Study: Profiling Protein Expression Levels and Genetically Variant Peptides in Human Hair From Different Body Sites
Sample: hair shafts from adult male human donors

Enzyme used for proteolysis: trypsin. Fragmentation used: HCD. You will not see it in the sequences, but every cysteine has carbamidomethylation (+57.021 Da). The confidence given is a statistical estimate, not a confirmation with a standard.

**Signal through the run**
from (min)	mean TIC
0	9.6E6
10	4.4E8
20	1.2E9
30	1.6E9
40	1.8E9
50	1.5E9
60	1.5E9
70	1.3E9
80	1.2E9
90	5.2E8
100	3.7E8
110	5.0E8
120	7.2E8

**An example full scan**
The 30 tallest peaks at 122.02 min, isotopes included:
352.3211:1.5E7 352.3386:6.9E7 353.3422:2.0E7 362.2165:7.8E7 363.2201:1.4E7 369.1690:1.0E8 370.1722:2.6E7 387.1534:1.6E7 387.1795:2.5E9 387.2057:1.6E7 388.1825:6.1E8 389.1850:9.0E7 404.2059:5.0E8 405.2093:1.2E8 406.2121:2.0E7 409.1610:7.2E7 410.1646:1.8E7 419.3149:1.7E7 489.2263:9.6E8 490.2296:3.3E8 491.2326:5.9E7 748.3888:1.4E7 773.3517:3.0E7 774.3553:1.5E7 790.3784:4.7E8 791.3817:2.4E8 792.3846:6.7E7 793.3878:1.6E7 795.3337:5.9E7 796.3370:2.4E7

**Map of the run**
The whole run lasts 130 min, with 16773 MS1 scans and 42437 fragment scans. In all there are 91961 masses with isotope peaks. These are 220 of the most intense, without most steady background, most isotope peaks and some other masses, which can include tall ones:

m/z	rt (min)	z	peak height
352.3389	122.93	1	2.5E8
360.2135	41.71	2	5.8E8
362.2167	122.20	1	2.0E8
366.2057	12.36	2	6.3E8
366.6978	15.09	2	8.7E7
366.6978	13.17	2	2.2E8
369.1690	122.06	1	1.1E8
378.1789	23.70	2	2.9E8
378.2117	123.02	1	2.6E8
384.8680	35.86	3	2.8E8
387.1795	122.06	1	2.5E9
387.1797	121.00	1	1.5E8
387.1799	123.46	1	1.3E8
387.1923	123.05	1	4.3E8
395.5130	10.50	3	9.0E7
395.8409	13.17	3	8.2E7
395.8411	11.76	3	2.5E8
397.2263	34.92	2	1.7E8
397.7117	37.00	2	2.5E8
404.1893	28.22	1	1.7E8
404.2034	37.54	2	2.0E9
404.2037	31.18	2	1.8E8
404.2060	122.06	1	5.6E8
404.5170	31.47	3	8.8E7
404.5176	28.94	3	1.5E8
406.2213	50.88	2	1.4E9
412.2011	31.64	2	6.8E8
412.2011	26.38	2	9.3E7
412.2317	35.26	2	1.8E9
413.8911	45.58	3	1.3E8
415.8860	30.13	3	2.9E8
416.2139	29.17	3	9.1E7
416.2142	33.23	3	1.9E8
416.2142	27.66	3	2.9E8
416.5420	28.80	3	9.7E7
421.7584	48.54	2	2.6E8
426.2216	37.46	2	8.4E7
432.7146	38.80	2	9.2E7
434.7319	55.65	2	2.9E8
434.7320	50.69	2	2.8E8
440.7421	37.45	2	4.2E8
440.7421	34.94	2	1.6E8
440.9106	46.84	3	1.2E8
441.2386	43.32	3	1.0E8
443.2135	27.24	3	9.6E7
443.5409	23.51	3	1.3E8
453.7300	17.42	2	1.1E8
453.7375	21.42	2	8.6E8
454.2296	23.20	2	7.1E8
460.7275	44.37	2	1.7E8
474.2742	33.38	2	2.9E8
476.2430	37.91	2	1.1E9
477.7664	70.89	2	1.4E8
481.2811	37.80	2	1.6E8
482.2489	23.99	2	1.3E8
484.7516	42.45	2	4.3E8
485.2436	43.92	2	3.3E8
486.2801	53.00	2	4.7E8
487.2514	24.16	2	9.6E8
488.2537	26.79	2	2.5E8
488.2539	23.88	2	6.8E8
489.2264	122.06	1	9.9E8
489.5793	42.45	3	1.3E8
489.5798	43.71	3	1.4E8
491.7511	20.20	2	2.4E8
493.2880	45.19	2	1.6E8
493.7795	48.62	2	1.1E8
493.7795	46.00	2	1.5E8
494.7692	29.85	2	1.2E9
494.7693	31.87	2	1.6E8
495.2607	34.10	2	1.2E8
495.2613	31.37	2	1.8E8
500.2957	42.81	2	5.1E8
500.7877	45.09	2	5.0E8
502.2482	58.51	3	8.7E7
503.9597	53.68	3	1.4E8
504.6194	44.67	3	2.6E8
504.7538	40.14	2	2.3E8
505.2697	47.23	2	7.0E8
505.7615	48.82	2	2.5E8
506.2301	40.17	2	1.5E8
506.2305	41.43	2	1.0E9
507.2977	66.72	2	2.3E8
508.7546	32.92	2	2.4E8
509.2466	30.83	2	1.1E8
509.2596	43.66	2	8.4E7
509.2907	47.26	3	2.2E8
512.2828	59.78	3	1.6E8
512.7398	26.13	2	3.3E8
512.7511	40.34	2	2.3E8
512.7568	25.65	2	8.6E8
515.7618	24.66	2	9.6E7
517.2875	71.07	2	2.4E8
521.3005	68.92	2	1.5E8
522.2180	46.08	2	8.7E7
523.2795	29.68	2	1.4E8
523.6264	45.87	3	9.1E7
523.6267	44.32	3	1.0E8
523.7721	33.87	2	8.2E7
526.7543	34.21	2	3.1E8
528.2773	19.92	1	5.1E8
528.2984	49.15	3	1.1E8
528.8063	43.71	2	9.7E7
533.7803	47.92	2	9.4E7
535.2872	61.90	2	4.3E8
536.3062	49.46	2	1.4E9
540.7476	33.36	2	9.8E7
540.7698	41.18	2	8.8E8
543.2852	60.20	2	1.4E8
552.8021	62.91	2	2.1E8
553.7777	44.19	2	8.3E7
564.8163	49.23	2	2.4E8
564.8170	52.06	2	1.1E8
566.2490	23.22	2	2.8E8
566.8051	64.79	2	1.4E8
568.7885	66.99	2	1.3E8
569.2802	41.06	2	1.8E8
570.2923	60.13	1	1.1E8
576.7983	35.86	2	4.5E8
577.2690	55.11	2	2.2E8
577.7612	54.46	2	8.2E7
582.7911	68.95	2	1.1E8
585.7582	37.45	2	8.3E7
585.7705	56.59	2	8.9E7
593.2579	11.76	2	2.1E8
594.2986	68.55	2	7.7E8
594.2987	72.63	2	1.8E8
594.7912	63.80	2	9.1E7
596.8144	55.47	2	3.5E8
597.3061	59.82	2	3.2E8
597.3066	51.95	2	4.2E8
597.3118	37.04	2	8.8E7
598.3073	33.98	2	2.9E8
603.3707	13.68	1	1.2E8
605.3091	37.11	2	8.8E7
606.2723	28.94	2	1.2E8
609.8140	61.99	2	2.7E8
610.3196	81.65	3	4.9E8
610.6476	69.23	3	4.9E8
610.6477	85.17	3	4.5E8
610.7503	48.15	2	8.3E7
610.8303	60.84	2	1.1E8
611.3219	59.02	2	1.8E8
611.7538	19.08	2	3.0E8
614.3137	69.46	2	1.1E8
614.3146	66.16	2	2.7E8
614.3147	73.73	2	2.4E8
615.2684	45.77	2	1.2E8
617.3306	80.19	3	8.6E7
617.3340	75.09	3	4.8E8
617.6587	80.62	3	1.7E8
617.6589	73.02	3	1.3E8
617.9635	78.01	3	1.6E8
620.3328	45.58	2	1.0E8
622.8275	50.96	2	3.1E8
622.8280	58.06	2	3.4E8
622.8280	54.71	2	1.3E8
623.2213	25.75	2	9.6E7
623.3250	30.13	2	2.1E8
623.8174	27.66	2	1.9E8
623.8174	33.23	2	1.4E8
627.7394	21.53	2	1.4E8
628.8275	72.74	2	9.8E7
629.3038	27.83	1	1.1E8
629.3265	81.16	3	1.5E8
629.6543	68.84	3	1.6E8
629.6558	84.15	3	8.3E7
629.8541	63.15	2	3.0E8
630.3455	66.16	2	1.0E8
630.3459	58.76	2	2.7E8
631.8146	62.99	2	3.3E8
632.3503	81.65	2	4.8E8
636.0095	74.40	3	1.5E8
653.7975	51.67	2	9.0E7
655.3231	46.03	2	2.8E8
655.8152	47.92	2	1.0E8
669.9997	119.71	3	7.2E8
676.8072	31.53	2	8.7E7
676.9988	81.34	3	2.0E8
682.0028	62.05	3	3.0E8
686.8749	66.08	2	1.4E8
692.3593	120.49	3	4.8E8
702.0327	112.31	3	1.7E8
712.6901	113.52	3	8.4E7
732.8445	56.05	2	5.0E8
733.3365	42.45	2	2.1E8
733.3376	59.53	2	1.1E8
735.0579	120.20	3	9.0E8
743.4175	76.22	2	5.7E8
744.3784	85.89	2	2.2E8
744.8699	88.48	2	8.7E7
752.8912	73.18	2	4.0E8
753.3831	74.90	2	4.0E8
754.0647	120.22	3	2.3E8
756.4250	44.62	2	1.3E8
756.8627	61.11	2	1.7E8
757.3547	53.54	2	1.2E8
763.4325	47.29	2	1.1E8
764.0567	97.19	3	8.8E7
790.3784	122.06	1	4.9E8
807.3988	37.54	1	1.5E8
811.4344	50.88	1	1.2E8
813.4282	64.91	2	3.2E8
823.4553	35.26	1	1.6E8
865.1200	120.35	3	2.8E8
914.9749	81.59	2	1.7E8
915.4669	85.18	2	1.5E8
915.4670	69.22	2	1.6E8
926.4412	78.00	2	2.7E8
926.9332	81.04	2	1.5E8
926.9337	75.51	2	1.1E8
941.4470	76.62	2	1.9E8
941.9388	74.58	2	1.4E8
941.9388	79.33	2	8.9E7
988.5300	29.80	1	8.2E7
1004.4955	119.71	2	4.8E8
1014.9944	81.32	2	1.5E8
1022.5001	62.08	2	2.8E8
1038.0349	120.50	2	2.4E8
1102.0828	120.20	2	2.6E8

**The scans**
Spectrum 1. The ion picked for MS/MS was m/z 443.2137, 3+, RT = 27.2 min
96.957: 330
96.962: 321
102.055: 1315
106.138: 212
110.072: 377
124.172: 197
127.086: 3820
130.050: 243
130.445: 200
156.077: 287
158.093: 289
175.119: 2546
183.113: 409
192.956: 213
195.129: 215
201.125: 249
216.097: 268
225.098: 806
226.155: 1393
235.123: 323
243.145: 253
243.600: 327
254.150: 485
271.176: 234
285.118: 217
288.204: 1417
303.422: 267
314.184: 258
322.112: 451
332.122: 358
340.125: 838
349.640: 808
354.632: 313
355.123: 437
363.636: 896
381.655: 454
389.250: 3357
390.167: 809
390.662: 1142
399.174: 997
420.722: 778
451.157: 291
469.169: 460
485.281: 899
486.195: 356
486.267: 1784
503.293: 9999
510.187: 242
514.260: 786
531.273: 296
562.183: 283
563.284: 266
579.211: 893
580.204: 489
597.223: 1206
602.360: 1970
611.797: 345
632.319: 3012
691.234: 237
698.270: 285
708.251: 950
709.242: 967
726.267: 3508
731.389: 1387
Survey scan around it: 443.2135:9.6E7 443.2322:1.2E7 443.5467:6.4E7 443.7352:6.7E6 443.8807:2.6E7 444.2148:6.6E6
Best candidate: SNHEEEVNTLR (prob. 0.99)
Fragment annotation:
102.055 imm E
110.072 imm H
158.093 y1-NH3
175.119 y1
195.129 y3++
216.097 internal-NT
243.145 y4-H2O++
271.176 y2-NH3
288.204 y2
322.112 b3-NH3
354.632 b6-H2O++
355.123 b6-NH3++
363.636 b6++
389.250 y3
451.157 b4-NH3
485.281 y4-H2O
486.267 y4-NH3
503.293 y4
579.211 b5-H2O
580.204 b5-NH3
597.223 b5
602.360 y5
611.797 y10-H2O++
698.270 a6
708.251 b6-H2O
709.242 b6-NH3
726.267 b6

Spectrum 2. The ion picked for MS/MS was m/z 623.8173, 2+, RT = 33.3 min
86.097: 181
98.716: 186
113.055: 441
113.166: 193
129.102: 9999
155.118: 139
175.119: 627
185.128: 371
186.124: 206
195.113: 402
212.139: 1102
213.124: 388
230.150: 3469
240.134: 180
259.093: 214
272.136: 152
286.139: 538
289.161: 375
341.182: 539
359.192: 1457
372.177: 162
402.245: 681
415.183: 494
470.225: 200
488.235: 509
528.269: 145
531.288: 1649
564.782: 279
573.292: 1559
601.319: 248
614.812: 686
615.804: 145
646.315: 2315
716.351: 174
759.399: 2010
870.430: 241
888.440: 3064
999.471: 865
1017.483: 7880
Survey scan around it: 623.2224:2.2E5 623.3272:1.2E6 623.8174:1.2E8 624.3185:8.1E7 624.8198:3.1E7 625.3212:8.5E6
Best candidate: TKEEIN(+0.98)ELNR (prob. 0.99)
Protein: Keratin, type II cuticular Hb6 (KRT86, O43790) (or a close relative)
Fragment annotation:
86.097 imm L/I
175.119 y1
212.139 b2-H2O
213.124 b2-NH3
230.150 b2
259.093 internal-EE
272.136 y2-NH3
289.161 y2
341.182 b3-H2O
359.192 b3
372.177 internal-EEI
402.245 y3
470.225 b4-H2O
488.235 b4
531.288 y4
564.782 y9-NH3++
573.292 y9++
601.319 b5
614.812 prec-H2O++
646.315 y5
716.351 b6
759.399 y6
870.430 y7-H2O
888.440 y7
999.471 y8-H2O
1017.483 y8

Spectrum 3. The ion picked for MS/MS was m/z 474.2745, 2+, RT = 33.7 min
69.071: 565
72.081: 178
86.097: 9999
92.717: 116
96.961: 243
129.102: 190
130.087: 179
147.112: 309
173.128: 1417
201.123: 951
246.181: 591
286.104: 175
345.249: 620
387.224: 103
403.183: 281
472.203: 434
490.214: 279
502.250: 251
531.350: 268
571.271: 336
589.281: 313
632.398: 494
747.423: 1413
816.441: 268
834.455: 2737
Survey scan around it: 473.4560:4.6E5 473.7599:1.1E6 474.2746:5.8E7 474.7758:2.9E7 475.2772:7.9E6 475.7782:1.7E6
Best candidate: LSSVDSVLK (prob. 0.98)
Protein: Nck-associated protein 1 (NCKAP1, Q9Y2A7)
Fragment annotation:
72.081 imm V
86.097 imm L/I
129.102 y1-H2O
130.087 y1-NH3
147.112 y1
173.128 a2
201.123 b2
387.224 b4
502.250 b5
571.271 b6-H2O
589.281 b6
747.423 y7
816.441 y8-H2O
834.455 y8

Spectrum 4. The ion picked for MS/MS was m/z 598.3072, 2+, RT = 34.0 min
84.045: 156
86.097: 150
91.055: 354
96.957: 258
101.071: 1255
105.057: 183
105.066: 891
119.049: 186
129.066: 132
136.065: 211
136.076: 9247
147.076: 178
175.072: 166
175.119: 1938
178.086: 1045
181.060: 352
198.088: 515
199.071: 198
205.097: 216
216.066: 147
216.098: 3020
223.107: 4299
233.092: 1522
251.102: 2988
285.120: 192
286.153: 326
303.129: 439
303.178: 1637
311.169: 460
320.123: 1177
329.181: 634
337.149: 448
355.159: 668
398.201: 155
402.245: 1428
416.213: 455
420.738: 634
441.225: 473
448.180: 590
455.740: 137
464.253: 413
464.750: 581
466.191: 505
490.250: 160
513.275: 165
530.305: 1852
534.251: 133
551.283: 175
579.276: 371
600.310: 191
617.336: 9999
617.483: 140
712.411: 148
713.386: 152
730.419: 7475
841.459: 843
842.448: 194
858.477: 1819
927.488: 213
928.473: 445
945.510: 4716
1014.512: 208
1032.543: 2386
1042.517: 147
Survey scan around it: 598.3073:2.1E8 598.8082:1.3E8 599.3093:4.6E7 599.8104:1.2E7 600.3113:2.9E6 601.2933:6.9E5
Best candidate: YSSQLSQVQR (prob. 0.99)
Protein: Keratin, type I cuticular Ha3-I (KRT33A, O76009) (or a close relative)
Fragment annotation:
84.045 imm Q-NH3
86.097 imm L/I
101.071 imm Q
136.076 imm Y
147.076 internal-SS-CO
175.072 internal-SS
175.119 y1
198.088 internal-SQ-H2O
216.098 internal-SQ
223.107 a2
233.092 b2-H2O
251.102 b2
285.120 internal-SSQ-H2O
286.153 y2-NH3
303.129 internal-SSQ
303.178 y2
311.169 internal-SQL-H2O
320.123 b3-H2O
329.181 internal-SQL
402.245 y3
416.213 internal-SSQL
420.738 y7-H2O++
448.180 b4-H2O
464.253 y8-H2O++
464.750 y8-NH3++
466.191 b4
513.275 y4-NH3
530.305 y4
551.283 a5
579.276 b5
600.310 y5-NH3
617.336 y5
712.411 y6-H2O
730.419 y6
841.459 y7-NH3
858.477 y7
945.510 y8
1032.543 y9

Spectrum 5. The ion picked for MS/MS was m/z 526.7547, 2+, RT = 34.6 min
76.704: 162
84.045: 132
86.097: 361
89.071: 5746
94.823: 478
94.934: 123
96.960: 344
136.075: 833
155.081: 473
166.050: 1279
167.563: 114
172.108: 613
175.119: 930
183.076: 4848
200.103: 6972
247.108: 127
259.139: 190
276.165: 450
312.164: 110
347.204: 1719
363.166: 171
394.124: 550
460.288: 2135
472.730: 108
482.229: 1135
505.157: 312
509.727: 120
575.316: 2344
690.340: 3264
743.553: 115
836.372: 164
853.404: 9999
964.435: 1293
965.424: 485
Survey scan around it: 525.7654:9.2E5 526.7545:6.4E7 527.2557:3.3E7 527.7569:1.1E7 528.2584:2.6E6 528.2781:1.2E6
Best candidate: AQYDDIATR (prob. 0.99)
Protein: Keratin, type II cuticular Hb3 (KRT83, P78385) (or a close relative)
Fragment annotation:
84.045 imm Q-NH3
86.097 imm L/I
136.075 imm Y
172.108 a2
175.119 y1
183.076 b2-NH3
200.103 b2
259.139 y2-NH3
276.165 y2
347.204 y3
363.166 b3
394.124 internal-YDD
460.288 y4
482.229 y8-H2O++
575.316 y5
690.340 y6
836.372 y7-NH3
853.404 y7
964.435 y8-NH3

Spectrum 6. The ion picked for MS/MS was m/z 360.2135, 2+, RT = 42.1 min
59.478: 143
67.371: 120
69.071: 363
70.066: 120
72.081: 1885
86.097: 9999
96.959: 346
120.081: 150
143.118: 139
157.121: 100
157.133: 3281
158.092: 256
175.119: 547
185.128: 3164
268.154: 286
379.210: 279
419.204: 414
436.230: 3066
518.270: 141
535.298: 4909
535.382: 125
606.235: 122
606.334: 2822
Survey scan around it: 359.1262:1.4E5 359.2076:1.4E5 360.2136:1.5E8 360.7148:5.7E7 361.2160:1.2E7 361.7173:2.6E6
Best candidate: IAVGGFR (prob. 0.98)
Protein: Keratin, type II cuticular Hb5 (KRT85, P78386) (or a close relative)
Fragment annotation:
72.081 imm V
86.097 imm L/I
120.081 imm F
157.133 a2
158.092 y1-NH3
175.119 y1
185.128 b2
268.154 y5++
379.210 y3
419.204 y4-NH3
436.230 y4
518.270 y5-NH3
535.298 y5
606.334 y6

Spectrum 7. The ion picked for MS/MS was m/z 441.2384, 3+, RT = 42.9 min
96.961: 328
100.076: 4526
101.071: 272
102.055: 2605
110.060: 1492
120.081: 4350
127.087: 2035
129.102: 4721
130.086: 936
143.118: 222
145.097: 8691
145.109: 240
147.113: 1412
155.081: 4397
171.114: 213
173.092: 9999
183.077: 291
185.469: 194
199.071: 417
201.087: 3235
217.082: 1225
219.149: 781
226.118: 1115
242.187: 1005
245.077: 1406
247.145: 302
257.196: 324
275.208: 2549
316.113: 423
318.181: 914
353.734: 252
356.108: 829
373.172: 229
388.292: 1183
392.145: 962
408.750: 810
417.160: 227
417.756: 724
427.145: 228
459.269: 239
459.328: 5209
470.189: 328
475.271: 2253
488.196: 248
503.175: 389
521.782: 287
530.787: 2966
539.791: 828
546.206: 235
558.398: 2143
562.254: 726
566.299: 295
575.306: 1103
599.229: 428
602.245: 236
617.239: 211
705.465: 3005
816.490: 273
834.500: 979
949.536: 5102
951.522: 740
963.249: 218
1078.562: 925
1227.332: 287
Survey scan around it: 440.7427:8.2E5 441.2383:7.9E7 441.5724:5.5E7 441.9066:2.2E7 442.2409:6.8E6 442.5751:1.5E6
Best candidate: TAAEN(+0.98)EFVALKK (prob. 0.99)
Protein: Keratin, type II cytoskeletal 75 (KRT75, O95678) (or a close relative)
Fragment annotation:
102.055 imm E
120.081 imm F
129.102 y1-H2O
130.086 y1-NH3
143.118 internal-VA-CO
145.097 a2
147.113 y1
155.081 b2-H2O
171.114 internal-VA
173.092 b2
183.077 internal-AE-H2O
201.087 internal-AE
217.082 internal-EN(+0.98)-CO
219.149 internal-FV-CO
226.118 b3-H2O
242.187 internal-LK
245.077 internal-EN(+0.98)
247.145 internal-FV
257.196 y2-H2O
275.208 y2
316.113 internal-AEN(+0.98)
318.181 internal-FVA
373.172 b4
388.292 y3
392.145 internal-N(+0.98)EF
408.750 y7-H2O++
417.756 y7++
459.328 y4
470.189 b5-H2O
475.271 y8++
488.196 b5
530.787 y9-H2O++
539.791 y9++
558.398 y5
566.299 y10-H2O++
575.306 y10++
599.229 b6-H2O
617.239 b6
705.465 y6
816.490 y7-H2O
834.500 y7
949.536 y8
1078.562 y9

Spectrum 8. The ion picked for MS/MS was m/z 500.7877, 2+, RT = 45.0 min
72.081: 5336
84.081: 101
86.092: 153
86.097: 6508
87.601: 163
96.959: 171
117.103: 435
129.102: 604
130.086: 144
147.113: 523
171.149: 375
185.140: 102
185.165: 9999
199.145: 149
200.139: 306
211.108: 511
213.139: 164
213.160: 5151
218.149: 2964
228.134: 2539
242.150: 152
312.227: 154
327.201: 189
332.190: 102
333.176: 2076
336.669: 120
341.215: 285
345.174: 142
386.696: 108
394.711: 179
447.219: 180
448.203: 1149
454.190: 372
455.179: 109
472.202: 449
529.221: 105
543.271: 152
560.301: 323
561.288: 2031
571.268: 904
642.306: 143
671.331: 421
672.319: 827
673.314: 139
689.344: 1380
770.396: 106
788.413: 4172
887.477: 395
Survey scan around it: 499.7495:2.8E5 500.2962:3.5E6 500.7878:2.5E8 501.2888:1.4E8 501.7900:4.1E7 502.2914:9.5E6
Best candidate: LVVEIDNAK (prob. 0.99)
Protein: Keratin, type I cuticular Ha5 (KRT35, Q92764) (or a close relative)
Fragment annotation:
72.081 imm V
84.081 imm K-NH3
86.097 imm L/I
129.102 y1-H2O
130.086 y1-NH3
147.113 y1
171.149 internal-VV-CO
185.165 a2
199.145 internal-VV
200.139 y2-H2O
213.160 b2
218.149 y2
312.227 b3
332.190 y3
345.174 y6++
394.711 y7++
447.219 y4
472.202 internal-EIDN
543.271 y5-NH3
560.301 y5
671.331 y6-H2O
672.319 y6-NH3
689.344 y6
770.396 y7-H2O
788.413 y7
887.477 y8

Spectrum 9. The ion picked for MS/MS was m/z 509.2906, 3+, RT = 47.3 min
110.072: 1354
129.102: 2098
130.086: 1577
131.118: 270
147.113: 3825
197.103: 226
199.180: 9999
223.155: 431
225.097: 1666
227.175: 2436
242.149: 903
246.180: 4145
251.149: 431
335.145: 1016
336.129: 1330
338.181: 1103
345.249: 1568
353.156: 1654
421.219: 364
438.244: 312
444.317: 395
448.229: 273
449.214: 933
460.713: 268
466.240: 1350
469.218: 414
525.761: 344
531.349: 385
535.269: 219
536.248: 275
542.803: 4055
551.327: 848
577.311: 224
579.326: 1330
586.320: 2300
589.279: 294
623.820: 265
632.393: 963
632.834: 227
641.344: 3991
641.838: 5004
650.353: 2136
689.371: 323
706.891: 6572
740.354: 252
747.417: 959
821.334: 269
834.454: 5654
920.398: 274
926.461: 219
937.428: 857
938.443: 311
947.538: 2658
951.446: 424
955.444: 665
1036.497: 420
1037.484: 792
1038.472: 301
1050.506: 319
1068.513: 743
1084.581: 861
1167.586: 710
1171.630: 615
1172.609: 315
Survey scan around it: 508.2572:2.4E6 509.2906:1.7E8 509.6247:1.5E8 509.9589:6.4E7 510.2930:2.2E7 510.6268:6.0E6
Best candidate: ILQSHISDTSVVVK (prob. 0.99)
Protein: Keratin, type II cuticular Hb1 (KRT81, Q14533) (or a close relative)
Fragment annotation:
110.072 imm H
129.102 y1-H2O
130.086 y1-NH3
147.113 y1
197.103 internal-SH-CO
199.180 a2
223.155 internal-HI-CO
225.097 internal-SH
227.175 b2
242.149 internal-LQ
246.180 y2
251.149 internal-HI
335.145 internal-QSH-H2O
338.181 internal-SHI
345.249 y3
353.156 internal-QSH
444.317 y4
466.240 internal-LQSH
531.349 y5
542.803 y10++
551.327 a5
577.311 y11-H2O++
579.326 b5
586.320 y11++
632.393 y6
641.344 y12-H2O++
641.838 y12-NH3++
650.353 y12++
706.891 y13++
747.417 y7
834.454 y8
947.538 y9
1171.630 y11

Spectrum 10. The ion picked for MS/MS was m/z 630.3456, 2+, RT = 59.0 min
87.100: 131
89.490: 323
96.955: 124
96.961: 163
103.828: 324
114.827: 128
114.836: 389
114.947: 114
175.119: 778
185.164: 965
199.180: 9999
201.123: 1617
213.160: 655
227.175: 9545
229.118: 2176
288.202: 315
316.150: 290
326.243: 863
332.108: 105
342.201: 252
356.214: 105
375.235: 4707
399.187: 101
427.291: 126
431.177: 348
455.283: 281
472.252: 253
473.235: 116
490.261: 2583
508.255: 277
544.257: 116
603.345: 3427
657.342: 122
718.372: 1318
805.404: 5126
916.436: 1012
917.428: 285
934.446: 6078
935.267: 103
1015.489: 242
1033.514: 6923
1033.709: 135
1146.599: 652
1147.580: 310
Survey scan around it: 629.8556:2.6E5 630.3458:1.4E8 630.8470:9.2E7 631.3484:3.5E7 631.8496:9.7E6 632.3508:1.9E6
Best candidate: LLVESDIN(+0.98)SIR (prob. 0.99)
Protein: Keratin, type I cuticular Ha4 (KRT34, O76011) (or a close relative)
Fragment annotation:
175.119 y1
185.164 internal-LV-CO
199.180 a2
201.123 internal-SI
213.160 internal-LV
227.175 b2
229.118 internal-VE
288.202 y2
316.150 internal-VES
326.243 b3
332.108 internal-ESD
342.201 internal-LVE
375.235 y3
427.291 a4
431.177 internal-VESD
455.283 b4
472.252 y4-H2O
473.235 y4-NH3
490.261 y4
508.255 y9-H2O++
603.345 y5
657.342 b6
718.372 y6
805.404 y7
916.436 y8-H2O
917.428 y8-NH3
934.446 y8
1033.514 y9
1146.599 y10

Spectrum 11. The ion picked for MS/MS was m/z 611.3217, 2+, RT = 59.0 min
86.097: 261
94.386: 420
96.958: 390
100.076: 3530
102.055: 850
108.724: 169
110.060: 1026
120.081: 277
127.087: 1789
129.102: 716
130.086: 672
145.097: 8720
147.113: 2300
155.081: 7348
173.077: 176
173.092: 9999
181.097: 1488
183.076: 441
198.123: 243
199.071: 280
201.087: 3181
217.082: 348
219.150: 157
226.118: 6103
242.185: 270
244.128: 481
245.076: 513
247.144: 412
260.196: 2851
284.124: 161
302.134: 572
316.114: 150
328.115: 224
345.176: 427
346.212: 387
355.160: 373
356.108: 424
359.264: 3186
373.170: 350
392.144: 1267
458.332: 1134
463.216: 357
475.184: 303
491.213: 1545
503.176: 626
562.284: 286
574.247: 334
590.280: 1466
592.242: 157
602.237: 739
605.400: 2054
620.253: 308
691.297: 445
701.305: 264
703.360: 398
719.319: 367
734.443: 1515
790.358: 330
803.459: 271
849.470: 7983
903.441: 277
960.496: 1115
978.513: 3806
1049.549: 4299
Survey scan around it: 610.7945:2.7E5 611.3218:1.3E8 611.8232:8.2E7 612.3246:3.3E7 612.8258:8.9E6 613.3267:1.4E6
Best candidate: TAAEN(+0.98)EFVVLK (prob. 0.99)
Protein: Keratin, type II cytoskeletal 7 (KRT7, P08729) (or a close relative)
Fragment annotation:
86.097 imm L/I
102.055 imm E
120.081 imm F
129.102 y1-H2O
130.086 y1-NH3
145.097 a2
147.113 y1
155.081 b2-H2O
173.092 b2
183.076 internal-AE-H2O
201.087 internal-AE
217.082 internal-EN(+0.98)-CO
219.150 internal-FV-CO
226.118 b3-H2O
242.185 y2-H2O
244.128 b3
245.076 internal-EN(+0.98)
247.144 internal-FV
260.196 y2
316.114 internal-AEN(+0.98)
345.176 a4
346.212 internal-FVV
355.160 b4-H2O
359.264 y3
373.170 b4
392.144 internal-N(+0.98)EF
458.332 y4
491.213 internal-N(+0.98)EFV
605.400 y5
734.443 y6
849.470 y7
960.496 y8-H2O
978.513 y8
1049.549 y9

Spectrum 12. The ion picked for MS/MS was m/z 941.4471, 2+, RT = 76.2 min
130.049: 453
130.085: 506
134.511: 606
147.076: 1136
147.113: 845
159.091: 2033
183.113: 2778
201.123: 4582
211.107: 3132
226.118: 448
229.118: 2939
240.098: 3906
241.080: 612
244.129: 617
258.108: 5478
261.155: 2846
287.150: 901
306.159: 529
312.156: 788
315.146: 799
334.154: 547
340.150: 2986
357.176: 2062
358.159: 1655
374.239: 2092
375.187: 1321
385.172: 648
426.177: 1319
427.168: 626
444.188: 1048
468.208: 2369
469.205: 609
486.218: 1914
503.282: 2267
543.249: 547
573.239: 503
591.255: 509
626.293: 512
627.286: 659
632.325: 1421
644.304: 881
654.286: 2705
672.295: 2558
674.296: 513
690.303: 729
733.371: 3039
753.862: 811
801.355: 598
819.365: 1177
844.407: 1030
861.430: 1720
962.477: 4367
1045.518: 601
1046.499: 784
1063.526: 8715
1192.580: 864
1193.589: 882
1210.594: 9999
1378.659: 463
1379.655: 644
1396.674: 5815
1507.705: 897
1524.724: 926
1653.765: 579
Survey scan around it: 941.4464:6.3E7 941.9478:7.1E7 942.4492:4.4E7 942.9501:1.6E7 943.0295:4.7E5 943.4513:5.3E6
Best candidate: EVEQWFTTQTEELNK (prob. 0.99)
Protein: Keratin, type I cuticular Ha1 (KRT31, Q15323) (or a close relative)
Fragment annotation:
130.085 y1-NH3
147.113 y1
159.091 imm W
201.123 a2
211.107 b2-H2O
229.118 b2
240.098 internal-EQ-H2O
244.129 y2-NH3
258.108 internal-EQ
261.155 y2
287.150 internal-QW-CO
306.159 internal-WF-CO
315.146 internal-QW
334.154 internal-WF
340.150 b3-H2O
357.176 internal-VEQ
358.159 b3
374.239 y3
426.177 internal-EQW-H2O
444.188 internal-EQW
468.208 b4-H2O
486.218 b4
503.282 y4
591.255 internal-EQWF
632.325 y5
644.304 a5
654.286 b5-H2O
672.295 b5
733.371 y6
753.862 y12-H2O++
801.355 b6-H2O
819.365 b6
844.407 y7-NH3
861.430 y7
962.477 y8
1045.518 y9-H2O
1046.499 y9-NH3
1063.526 y9
1192.580 y10-H2O
1193.589 y10-H2O 13C
1210.594 y10
1378.659 y11-H2O
1379.655 y11-NH3
1396.674 y11
1507.705 y12-NH3
1524.724 y12
1653.765 y13

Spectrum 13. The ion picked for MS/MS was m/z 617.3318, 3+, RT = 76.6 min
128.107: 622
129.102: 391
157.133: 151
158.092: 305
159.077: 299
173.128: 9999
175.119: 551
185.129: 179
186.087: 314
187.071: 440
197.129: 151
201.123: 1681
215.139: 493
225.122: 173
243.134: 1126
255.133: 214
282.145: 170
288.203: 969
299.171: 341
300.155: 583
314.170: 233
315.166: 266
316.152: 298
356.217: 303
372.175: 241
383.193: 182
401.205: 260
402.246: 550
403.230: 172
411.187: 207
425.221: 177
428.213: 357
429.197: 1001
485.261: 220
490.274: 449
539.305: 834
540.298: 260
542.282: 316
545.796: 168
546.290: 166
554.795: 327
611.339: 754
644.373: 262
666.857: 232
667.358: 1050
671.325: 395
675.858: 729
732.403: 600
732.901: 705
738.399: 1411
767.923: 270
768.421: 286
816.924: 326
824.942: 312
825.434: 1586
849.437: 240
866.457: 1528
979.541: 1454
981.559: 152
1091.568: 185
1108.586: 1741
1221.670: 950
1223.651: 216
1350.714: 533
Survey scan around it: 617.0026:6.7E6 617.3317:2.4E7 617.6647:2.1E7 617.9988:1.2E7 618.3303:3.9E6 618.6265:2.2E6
Best candidate: TVN(+0.98)ALEIELQAQHNLR (prob. 0.95)
Protein: Keratin, type I cuticular Ha3-II (KRT33B, Q14525) (or a close relative)
Fragment annotation:
157.133 internal-AL-CO
158.092 y1-NH3
159.077 internal-N(+0.98)A-CO
173.128 a2
175.119 y1
185.129 internal-AL
187.071 internal-N(+0.98)A
201.123 b2
215.139 internal-LE-CO
225.122 internal-LE-H2O
243.134 internal-LE
288.203 y2
300.155 internal-N(+0.98)AL
314.170 internal-ALE
316.152 b3
356.217 internal-LEI
372.175 internal-EIE
402.246 y3
425.221 y7-NH3++
429.197 internal-N(+0.98)ALE
485.261 internal-LEIE
490.274 y8++
539.305 y4
545.796 y9-H2O++
554.795 y9++
611.339 y10++
666.857 y11-H2O++
667.358 y5
675.858 y11++
732.403 y12++
732.901 y12++ 13C
738.399 y6
767.923 y13++
768.421 y13++ 13C
816.924 y14-NH3++
825.434 y14++
849.437 y7-NH3
866.457 y7
979.541 y8
1091.568 y9-NH3
1108.586 y9
1221.670 y10
1350.714 y11

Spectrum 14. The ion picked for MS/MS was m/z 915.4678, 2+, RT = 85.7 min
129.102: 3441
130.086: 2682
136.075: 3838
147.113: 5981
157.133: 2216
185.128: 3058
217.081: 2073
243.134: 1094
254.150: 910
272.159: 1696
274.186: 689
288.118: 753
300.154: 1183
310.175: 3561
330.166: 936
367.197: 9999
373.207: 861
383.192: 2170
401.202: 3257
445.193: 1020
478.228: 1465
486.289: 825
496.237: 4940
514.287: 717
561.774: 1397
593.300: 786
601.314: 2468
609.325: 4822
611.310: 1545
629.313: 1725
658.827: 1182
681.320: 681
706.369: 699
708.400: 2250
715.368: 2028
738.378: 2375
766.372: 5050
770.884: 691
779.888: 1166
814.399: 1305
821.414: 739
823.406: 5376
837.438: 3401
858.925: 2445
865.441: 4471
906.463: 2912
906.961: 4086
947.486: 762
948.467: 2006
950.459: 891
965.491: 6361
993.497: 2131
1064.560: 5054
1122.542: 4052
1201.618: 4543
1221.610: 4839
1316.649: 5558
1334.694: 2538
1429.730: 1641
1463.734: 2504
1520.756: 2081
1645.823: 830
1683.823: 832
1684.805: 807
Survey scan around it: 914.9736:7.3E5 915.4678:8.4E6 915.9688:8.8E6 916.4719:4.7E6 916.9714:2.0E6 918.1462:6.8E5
Best candidate: LASELDHVQEVLEGYK (prob. 0.99)
Fragment annotation:
129.102 y1-H2O
130.086 y1-NH3
136.075 imm Y
147.113 y1
157.133 a2
185.128 b2
217.081 internal-SE
243.134 internal-EL
254.150 b3-H2O
272.159 b3
288.118 internal-ASE
300.154 internal-LEG
310.175 y2
330.166 internal-SEL
367.197 y3
373.207 a4
383.192 b4-H2O
401.202 b4
445.193 internal-SELD
478.228 y4-H2O
486.289 a5
496.237 y4
514.287 b5
561.774 b10++
601.314 y10++
609.325 y5
611.310 b11++
629.313 b6
658.827 y11++
706.369 y12-H2O++
715.368 y12++
738.378 a7
766.372 b7
770.884 y13-H2O++
779.888 y13++
814.399 y14-H2O++
823.406 y14++
837.438 y7
858.925 y15++
865.441 b8
906.463 prec-H2O++
906.961 prec-NH3++
947.486 y8-H2O
948.467 y8-NH3
965.491 y8
993.497 b9
1064.560 y9
1122.542 b10
1201.618 y10
1221.610 b11
1316.649 y11
1334.694 b12
1429.730 y12
1463.734 b13
1520.756 b14
1683.823 b15

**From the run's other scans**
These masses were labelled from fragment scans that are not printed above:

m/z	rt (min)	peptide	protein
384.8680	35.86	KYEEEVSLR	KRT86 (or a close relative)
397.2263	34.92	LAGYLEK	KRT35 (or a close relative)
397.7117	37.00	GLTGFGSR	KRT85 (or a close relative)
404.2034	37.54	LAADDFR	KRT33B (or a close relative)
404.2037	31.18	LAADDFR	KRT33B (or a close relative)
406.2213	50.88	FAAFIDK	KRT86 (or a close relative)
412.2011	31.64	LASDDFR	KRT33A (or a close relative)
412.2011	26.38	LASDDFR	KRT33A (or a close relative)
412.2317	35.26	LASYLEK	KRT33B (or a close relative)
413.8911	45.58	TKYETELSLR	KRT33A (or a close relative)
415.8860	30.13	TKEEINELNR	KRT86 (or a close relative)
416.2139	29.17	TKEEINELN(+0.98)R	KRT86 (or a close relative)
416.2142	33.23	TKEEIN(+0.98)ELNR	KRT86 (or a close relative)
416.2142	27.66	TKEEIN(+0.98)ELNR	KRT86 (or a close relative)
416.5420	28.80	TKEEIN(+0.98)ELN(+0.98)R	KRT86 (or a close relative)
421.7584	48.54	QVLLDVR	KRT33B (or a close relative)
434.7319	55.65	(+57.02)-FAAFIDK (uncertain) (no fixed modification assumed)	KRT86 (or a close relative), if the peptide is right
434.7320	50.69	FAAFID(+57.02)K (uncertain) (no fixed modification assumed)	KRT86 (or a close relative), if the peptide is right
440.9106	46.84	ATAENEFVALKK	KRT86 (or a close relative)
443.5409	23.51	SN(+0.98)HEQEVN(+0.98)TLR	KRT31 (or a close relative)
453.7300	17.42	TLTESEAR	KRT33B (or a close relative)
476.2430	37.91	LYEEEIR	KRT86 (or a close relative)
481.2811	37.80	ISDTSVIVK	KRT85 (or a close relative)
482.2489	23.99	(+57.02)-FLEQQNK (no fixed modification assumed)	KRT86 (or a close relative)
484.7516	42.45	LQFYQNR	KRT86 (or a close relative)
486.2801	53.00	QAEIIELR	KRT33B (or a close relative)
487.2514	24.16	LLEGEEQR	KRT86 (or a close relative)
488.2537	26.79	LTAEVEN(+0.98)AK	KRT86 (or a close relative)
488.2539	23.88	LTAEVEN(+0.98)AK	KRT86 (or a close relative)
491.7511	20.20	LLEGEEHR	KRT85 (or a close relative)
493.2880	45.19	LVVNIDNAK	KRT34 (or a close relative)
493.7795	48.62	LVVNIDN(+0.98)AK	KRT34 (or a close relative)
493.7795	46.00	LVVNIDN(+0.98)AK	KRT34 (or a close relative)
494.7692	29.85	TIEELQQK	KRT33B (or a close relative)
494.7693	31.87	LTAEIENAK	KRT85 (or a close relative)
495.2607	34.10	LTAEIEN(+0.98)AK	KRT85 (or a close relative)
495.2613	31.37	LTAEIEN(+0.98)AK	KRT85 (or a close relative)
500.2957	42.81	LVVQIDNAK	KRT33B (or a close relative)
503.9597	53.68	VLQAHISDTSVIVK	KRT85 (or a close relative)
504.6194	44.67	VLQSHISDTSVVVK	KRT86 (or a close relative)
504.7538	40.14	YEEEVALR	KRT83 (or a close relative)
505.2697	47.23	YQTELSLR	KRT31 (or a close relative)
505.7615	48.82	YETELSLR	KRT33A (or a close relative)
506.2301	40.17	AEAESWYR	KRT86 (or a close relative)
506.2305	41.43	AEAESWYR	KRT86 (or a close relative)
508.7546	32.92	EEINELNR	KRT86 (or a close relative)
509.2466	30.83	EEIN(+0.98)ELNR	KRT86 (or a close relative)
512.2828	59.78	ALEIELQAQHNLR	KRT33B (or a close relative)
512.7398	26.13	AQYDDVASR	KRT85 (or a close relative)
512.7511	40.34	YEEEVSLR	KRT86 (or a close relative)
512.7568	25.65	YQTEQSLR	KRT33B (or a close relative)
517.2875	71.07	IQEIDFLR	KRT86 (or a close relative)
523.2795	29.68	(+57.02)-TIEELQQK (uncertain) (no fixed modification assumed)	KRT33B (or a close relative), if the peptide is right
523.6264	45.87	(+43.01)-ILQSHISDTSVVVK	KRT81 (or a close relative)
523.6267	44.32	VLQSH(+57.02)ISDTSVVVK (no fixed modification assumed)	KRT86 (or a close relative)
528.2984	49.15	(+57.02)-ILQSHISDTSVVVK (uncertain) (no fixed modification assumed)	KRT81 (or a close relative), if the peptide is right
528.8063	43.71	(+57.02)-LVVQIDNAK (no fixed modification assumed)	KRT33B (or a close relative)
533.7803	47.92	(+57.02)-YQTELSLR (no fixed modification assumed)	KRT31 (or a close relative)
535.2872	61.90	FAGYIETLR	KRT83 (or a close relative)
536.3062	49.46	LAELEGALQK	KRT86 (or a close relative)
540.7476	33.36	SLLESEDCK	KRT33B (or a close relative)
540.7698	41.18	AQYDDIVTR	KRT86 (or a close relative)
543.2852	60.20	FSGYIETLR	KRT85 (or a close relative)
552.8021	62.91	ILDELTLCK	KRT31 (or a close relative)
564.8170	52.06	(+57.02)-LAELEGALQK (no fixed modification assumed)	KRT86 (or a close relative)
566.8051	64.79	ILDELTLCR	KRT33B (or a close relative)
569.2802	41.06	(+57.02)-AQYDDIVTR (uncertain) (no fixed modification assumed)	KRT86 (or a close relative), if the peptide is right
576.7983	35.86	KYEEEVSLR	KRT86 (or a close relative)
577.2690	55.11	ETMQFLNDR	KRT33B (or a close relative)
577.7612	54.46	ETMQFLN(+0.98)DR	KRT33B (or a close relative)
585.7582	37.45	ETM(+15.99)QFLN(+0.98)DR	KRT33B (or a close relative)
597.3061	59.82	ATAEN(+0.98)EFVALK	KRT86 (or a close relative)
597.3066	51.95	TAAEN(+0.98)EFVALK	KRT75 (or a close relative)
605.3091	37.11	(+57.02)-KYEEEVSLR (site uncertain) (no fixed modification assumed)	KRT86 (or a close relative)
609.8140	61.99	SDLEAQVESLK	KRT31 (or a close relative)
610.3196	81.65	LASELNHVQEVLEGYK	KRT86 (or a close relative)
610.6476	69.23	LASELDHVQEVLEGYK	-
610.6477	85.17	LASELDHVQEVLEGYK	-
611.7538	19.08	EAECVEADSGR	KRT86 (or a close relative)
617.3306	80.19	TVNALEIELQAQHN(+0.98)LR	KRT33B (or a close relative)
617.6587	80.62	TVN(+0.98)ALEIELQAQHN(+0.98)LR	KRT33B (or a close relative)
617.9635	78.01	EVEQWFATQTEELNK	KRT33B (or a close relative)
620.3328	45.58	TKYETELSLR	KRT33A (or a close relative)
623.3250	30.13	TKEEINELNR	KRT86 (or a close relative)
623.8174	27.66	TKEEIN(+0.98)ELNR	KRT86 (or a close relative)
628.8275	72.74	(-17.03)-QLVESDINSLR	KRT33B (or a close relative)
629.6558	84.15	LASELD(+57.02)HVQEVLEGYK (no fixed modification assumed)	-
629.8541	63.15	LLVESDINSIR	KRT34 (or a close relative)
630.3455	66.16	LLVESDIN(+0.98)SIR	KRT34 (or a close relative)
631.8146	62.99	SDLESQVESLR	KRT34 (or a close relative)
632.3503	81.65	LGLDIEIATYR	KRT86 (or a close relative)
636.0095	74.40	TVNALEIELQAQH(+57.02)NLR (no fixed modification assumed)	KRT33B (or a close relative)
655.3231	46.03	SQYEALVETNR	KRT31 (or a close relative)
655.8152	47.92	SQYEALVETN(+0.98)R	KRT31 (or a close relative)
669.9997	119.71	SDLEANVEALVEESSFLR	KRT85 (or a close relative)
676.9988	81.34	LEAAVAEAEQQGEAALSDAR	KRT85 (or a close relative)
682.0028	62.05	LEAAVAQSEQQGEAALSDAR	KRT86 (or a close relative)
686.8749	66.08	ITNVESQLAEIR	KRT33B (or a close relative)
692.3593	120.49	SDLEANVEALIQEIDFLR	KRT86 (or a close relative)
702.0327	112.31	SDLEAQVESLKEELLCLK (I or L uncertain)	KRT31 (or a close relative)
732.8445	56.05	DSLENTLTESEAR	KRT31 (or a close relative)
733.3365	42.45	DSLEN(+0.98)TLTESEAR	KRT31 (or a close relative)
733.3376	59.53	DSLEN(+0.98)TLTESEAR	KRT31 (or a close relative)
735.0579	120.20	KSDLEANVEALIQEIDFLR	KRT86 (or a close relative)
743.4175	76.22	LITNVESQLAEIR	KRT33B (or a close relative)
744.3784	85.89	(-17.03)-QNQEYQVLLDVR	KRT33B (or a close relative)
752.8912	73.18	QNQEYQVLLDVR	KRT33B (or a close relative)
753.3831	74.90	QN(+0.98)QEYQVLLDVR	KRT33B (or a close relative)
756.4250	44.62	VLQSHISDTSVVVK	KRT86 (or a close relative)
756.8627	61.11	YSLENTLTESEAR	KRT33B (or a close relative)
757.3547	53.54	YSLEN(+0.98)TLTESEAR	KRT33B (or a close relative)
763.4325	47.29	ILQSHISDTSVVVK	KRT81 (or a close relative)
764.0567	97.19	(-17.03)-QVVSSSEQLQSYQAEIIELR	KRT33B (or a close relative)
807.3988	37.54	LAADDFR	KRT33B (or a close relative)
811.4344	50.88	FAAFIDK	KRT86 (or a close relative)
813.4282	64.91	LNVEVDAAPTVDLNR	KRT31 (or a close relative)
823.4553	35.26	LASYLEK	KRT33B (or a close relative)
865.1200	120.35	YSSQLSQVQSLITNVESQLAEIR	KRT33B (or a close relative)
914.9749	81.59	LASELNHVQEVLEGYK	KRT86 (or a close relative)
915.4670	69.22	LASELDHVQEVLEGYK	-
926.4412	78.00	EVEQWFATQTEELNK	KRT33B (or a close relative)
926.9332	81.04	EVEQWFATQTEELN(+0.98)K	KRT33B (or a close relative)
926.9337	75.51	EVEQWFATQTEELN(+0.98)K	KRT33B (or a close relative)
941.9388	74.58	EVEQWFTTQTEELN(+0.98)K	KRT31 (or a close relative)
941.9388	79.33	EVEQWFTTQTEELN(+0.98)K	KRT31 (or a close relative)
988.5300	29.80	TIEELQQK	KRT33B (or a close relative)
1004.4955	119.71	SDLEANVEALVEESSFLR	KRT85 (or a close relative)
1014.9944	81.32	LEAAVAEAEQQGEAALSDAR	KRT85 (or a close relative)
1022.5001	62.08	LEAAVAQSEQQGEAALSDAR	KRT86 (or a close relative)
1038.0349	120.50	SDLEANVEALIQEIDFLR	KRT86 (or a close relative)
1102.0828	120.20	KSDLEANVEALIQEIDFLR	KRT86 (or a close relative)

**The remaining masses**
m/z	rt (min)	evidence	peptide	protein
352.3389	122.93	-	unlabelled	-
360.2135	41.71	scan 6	IAVGGFR	KRT85 (or a close relative)
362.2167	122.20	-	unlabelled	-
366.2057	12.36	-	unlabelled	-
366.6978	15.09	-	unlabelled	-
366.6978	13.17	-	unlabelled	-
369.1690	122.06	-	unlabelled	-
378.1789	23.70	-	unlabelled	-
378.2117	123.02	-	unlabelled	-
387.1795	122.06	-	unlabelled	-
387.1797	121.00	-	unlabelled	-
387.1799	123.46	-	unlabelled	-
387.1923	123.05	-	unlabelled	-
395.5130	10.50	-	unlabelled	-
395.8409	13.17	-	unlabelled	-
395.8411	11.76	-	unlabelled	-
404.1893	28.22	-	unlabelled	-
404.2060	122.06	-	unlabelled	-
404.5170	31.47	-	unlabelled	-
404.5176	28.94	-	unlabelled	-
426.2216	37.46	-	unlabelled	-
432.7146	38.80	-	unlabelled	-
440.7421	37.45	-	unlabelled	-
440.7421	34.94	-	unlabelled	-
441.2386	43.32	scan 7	TAAEN(+0.98)EFVALKK	KRT75 (or a close relative)
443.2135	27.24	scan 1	SNHEEEVNTLR	-
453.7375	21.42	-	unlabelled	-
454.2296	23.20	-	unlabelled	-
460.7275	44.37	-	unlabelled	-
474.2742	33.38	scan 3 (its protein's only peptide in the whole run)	LSSVDSVLK	NCKAP1 (rests on one peptide)
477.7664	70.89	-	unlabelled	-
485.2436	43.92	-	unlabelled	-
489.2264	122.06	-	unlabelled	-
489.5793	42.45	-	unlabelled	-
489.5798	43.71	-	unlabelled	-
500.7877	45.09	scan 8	LVVEIDNAK	KRT35 (or a close relative)
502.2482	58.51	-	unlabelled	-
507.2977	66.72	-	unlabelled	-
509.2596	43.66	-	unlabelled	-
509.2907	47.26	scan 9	ILQSHISDTSVVVK	KRT81 (or a close relative)
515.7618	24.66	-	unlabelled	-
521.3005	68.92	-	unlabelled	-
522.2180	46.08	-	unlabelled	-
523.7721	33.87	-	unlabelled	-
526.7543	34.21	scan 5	AQYDDIATR	KRT83 (or a close relative)
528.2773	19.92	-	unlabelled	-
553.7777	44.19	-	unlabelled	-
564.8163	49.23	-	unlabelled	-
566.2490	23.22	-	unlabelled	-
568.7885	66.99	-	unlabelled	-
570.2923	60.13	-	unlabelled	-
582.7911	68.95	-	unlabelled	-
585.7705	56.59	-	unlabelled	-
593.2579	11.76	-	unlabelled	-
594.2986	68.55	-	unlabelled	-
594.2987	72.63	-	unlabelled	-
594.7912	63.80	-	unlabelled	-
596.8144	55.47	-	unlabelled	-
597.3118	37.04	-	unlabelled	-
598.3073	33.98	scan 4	YSSQLSQVQR	KRT33A (or a close relative)
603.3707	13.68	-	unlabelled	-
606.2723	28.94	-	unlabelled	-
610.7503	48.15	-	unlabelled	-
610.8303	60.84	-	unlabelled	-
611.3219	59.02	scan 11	TAAEN(+0.98)EFVVLK	KRT7 (or a close relative)
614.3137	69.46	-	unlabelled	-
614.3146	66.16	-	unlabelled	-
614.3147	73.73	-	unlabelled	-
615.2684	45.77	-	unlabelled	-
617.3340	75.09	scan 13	TVN(+0.98)ALEIELQAQHNLR	KRT33B (or a close relative)
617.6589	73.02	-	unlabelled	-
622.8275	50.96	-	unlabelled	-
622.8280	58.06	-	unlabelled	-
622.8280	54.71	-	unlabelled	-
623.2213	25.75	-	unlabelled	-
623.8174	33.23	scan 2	TKEEIN(+0.98)ELNR	KRT86 (or a close relative)
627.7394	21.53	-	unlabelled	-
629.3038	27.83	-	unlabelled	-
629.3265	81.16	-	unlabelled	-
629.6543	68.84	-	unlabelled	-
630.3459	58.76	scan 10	LLVESDIN(+0.98)SIR	KRT34 (or a close relative)
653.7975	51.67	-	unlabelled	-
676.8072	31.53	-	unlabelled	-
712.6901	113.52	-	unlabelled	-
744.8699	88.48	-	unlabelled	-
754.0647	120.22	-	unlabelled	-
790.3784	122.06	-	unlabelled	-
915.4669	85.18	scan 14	LASELDHVQEVLEGYK	-
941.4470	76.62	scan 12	EVEQWFTTQTEELNK	KRT31 (or a close relative)

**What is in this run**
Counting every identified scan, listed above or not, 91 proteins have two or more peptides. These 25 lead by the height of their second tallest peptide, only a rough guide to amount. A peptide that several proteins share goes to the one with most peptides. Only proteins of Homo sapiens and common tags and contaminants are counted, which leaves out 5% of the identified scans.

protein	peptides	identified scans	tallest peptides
Keratin, type I cuticular Ha3-II (KRT33B, Q14525)	132	3591	2.0E9 1.8E9 1.2E9
Keratin, type II cuticular Hb6 (KRT86, O43790)	153	4911	1.4E9 1.4E9 1.1E9
Keratin, type II cuticular Hb5 (KRT85, P78386)	53	1052	7.2E8 5.8E8 3.3E8
Keratin, type I cuticular Ha1 (KRT31, Q15323)	37	1262	7.0E8 5.0E8 3.2E8
Keratin, type II cuticular Hb3 (KRT83, P78385)	16	199	5.2E8 4.3E8 3.1E8
Keratin, type I cuticular Ha4 (KRT34, O76011)	31	602	3.3E8 3.0E8 1.6E8
Keratin, type I cuticular Ha3-I (KRT33A, O76009)	18	248	6.8E8 2.9E8 2.5E8
Keratin, type I cuticular Ha5 (KRT35, Q92764)	21	209	5.0E8 1.7E8 5.9E7
Keratin, type II cytoskeletal 75 (KRT75, O95678)	3	127	4.2E8 1.0E8 1.4E7
Keratin, type II cuticular Hb1 (KRT81, Q14533)	8	354	2.2E8 9.0E7 1.0E7
Histone H4 (H4C1, P62805)	7	48	6.4E7 4.2E7 1.5E7
Keratin, type II cuticular Hb2 (KRT82, Q9NSB4)	16	105	5.9E7 3.4E7 2.5E7
Keratin, type I cuticular Ha8 (KRT38, O76015)	23	121	3.0E7 2.9E7 2.8E7
Keratin, type I cytoskeletal 39 (KRT39, Q6A163)	17	63	3.8E7 2.9E7 1.1E7
Histone H3.3 (H3-3A, P84243) (or a close relative)	6	15	3.8E7 2.8E7 2.7E7
Keratin, type I cuticular Ha2 (KRT32, Q14532)	20	92	5.9E7 2.6E7 2.1E7
Keratin, type II cytoskeletal 7 (KRT7, P08729) (or a close relative)	2	59	1.8E8 1.6E7
Histone H2A type 1-A (H2AC1, Q96QV6) (or a close relative)	4	39	6.3E7 1.5E7 5.3E6
Calmodulin-like protein 3 (CALML3, P27482)	9	36	1.2E7 1.2E7 4.8E6
Desmoglein-4 (DSG4, Q86SJ6)	14	44	1.7E7 1.1E7 8.2E6
V-set and immunoglobulin domain-containing protein 8 (VSIG8, P0DPA2)	10	69	1.4E7 1.0E7 5.8E6
14-3-3 protein sigma (SFN, P31947)	8	47	1.0E7 1.0E7 7.4E6
Dual specificity protein phosphatase 14 (DUSP14, O95147)	5	15	1.0E7 1.0E7 2.6E6
Galectin-3 (LGALS3, P17931)	5	25	2.4E7 9.5E6 4.1E6
Protein S100-A3 (S100A3, P33764)	2	6	2.1E7 8.0E6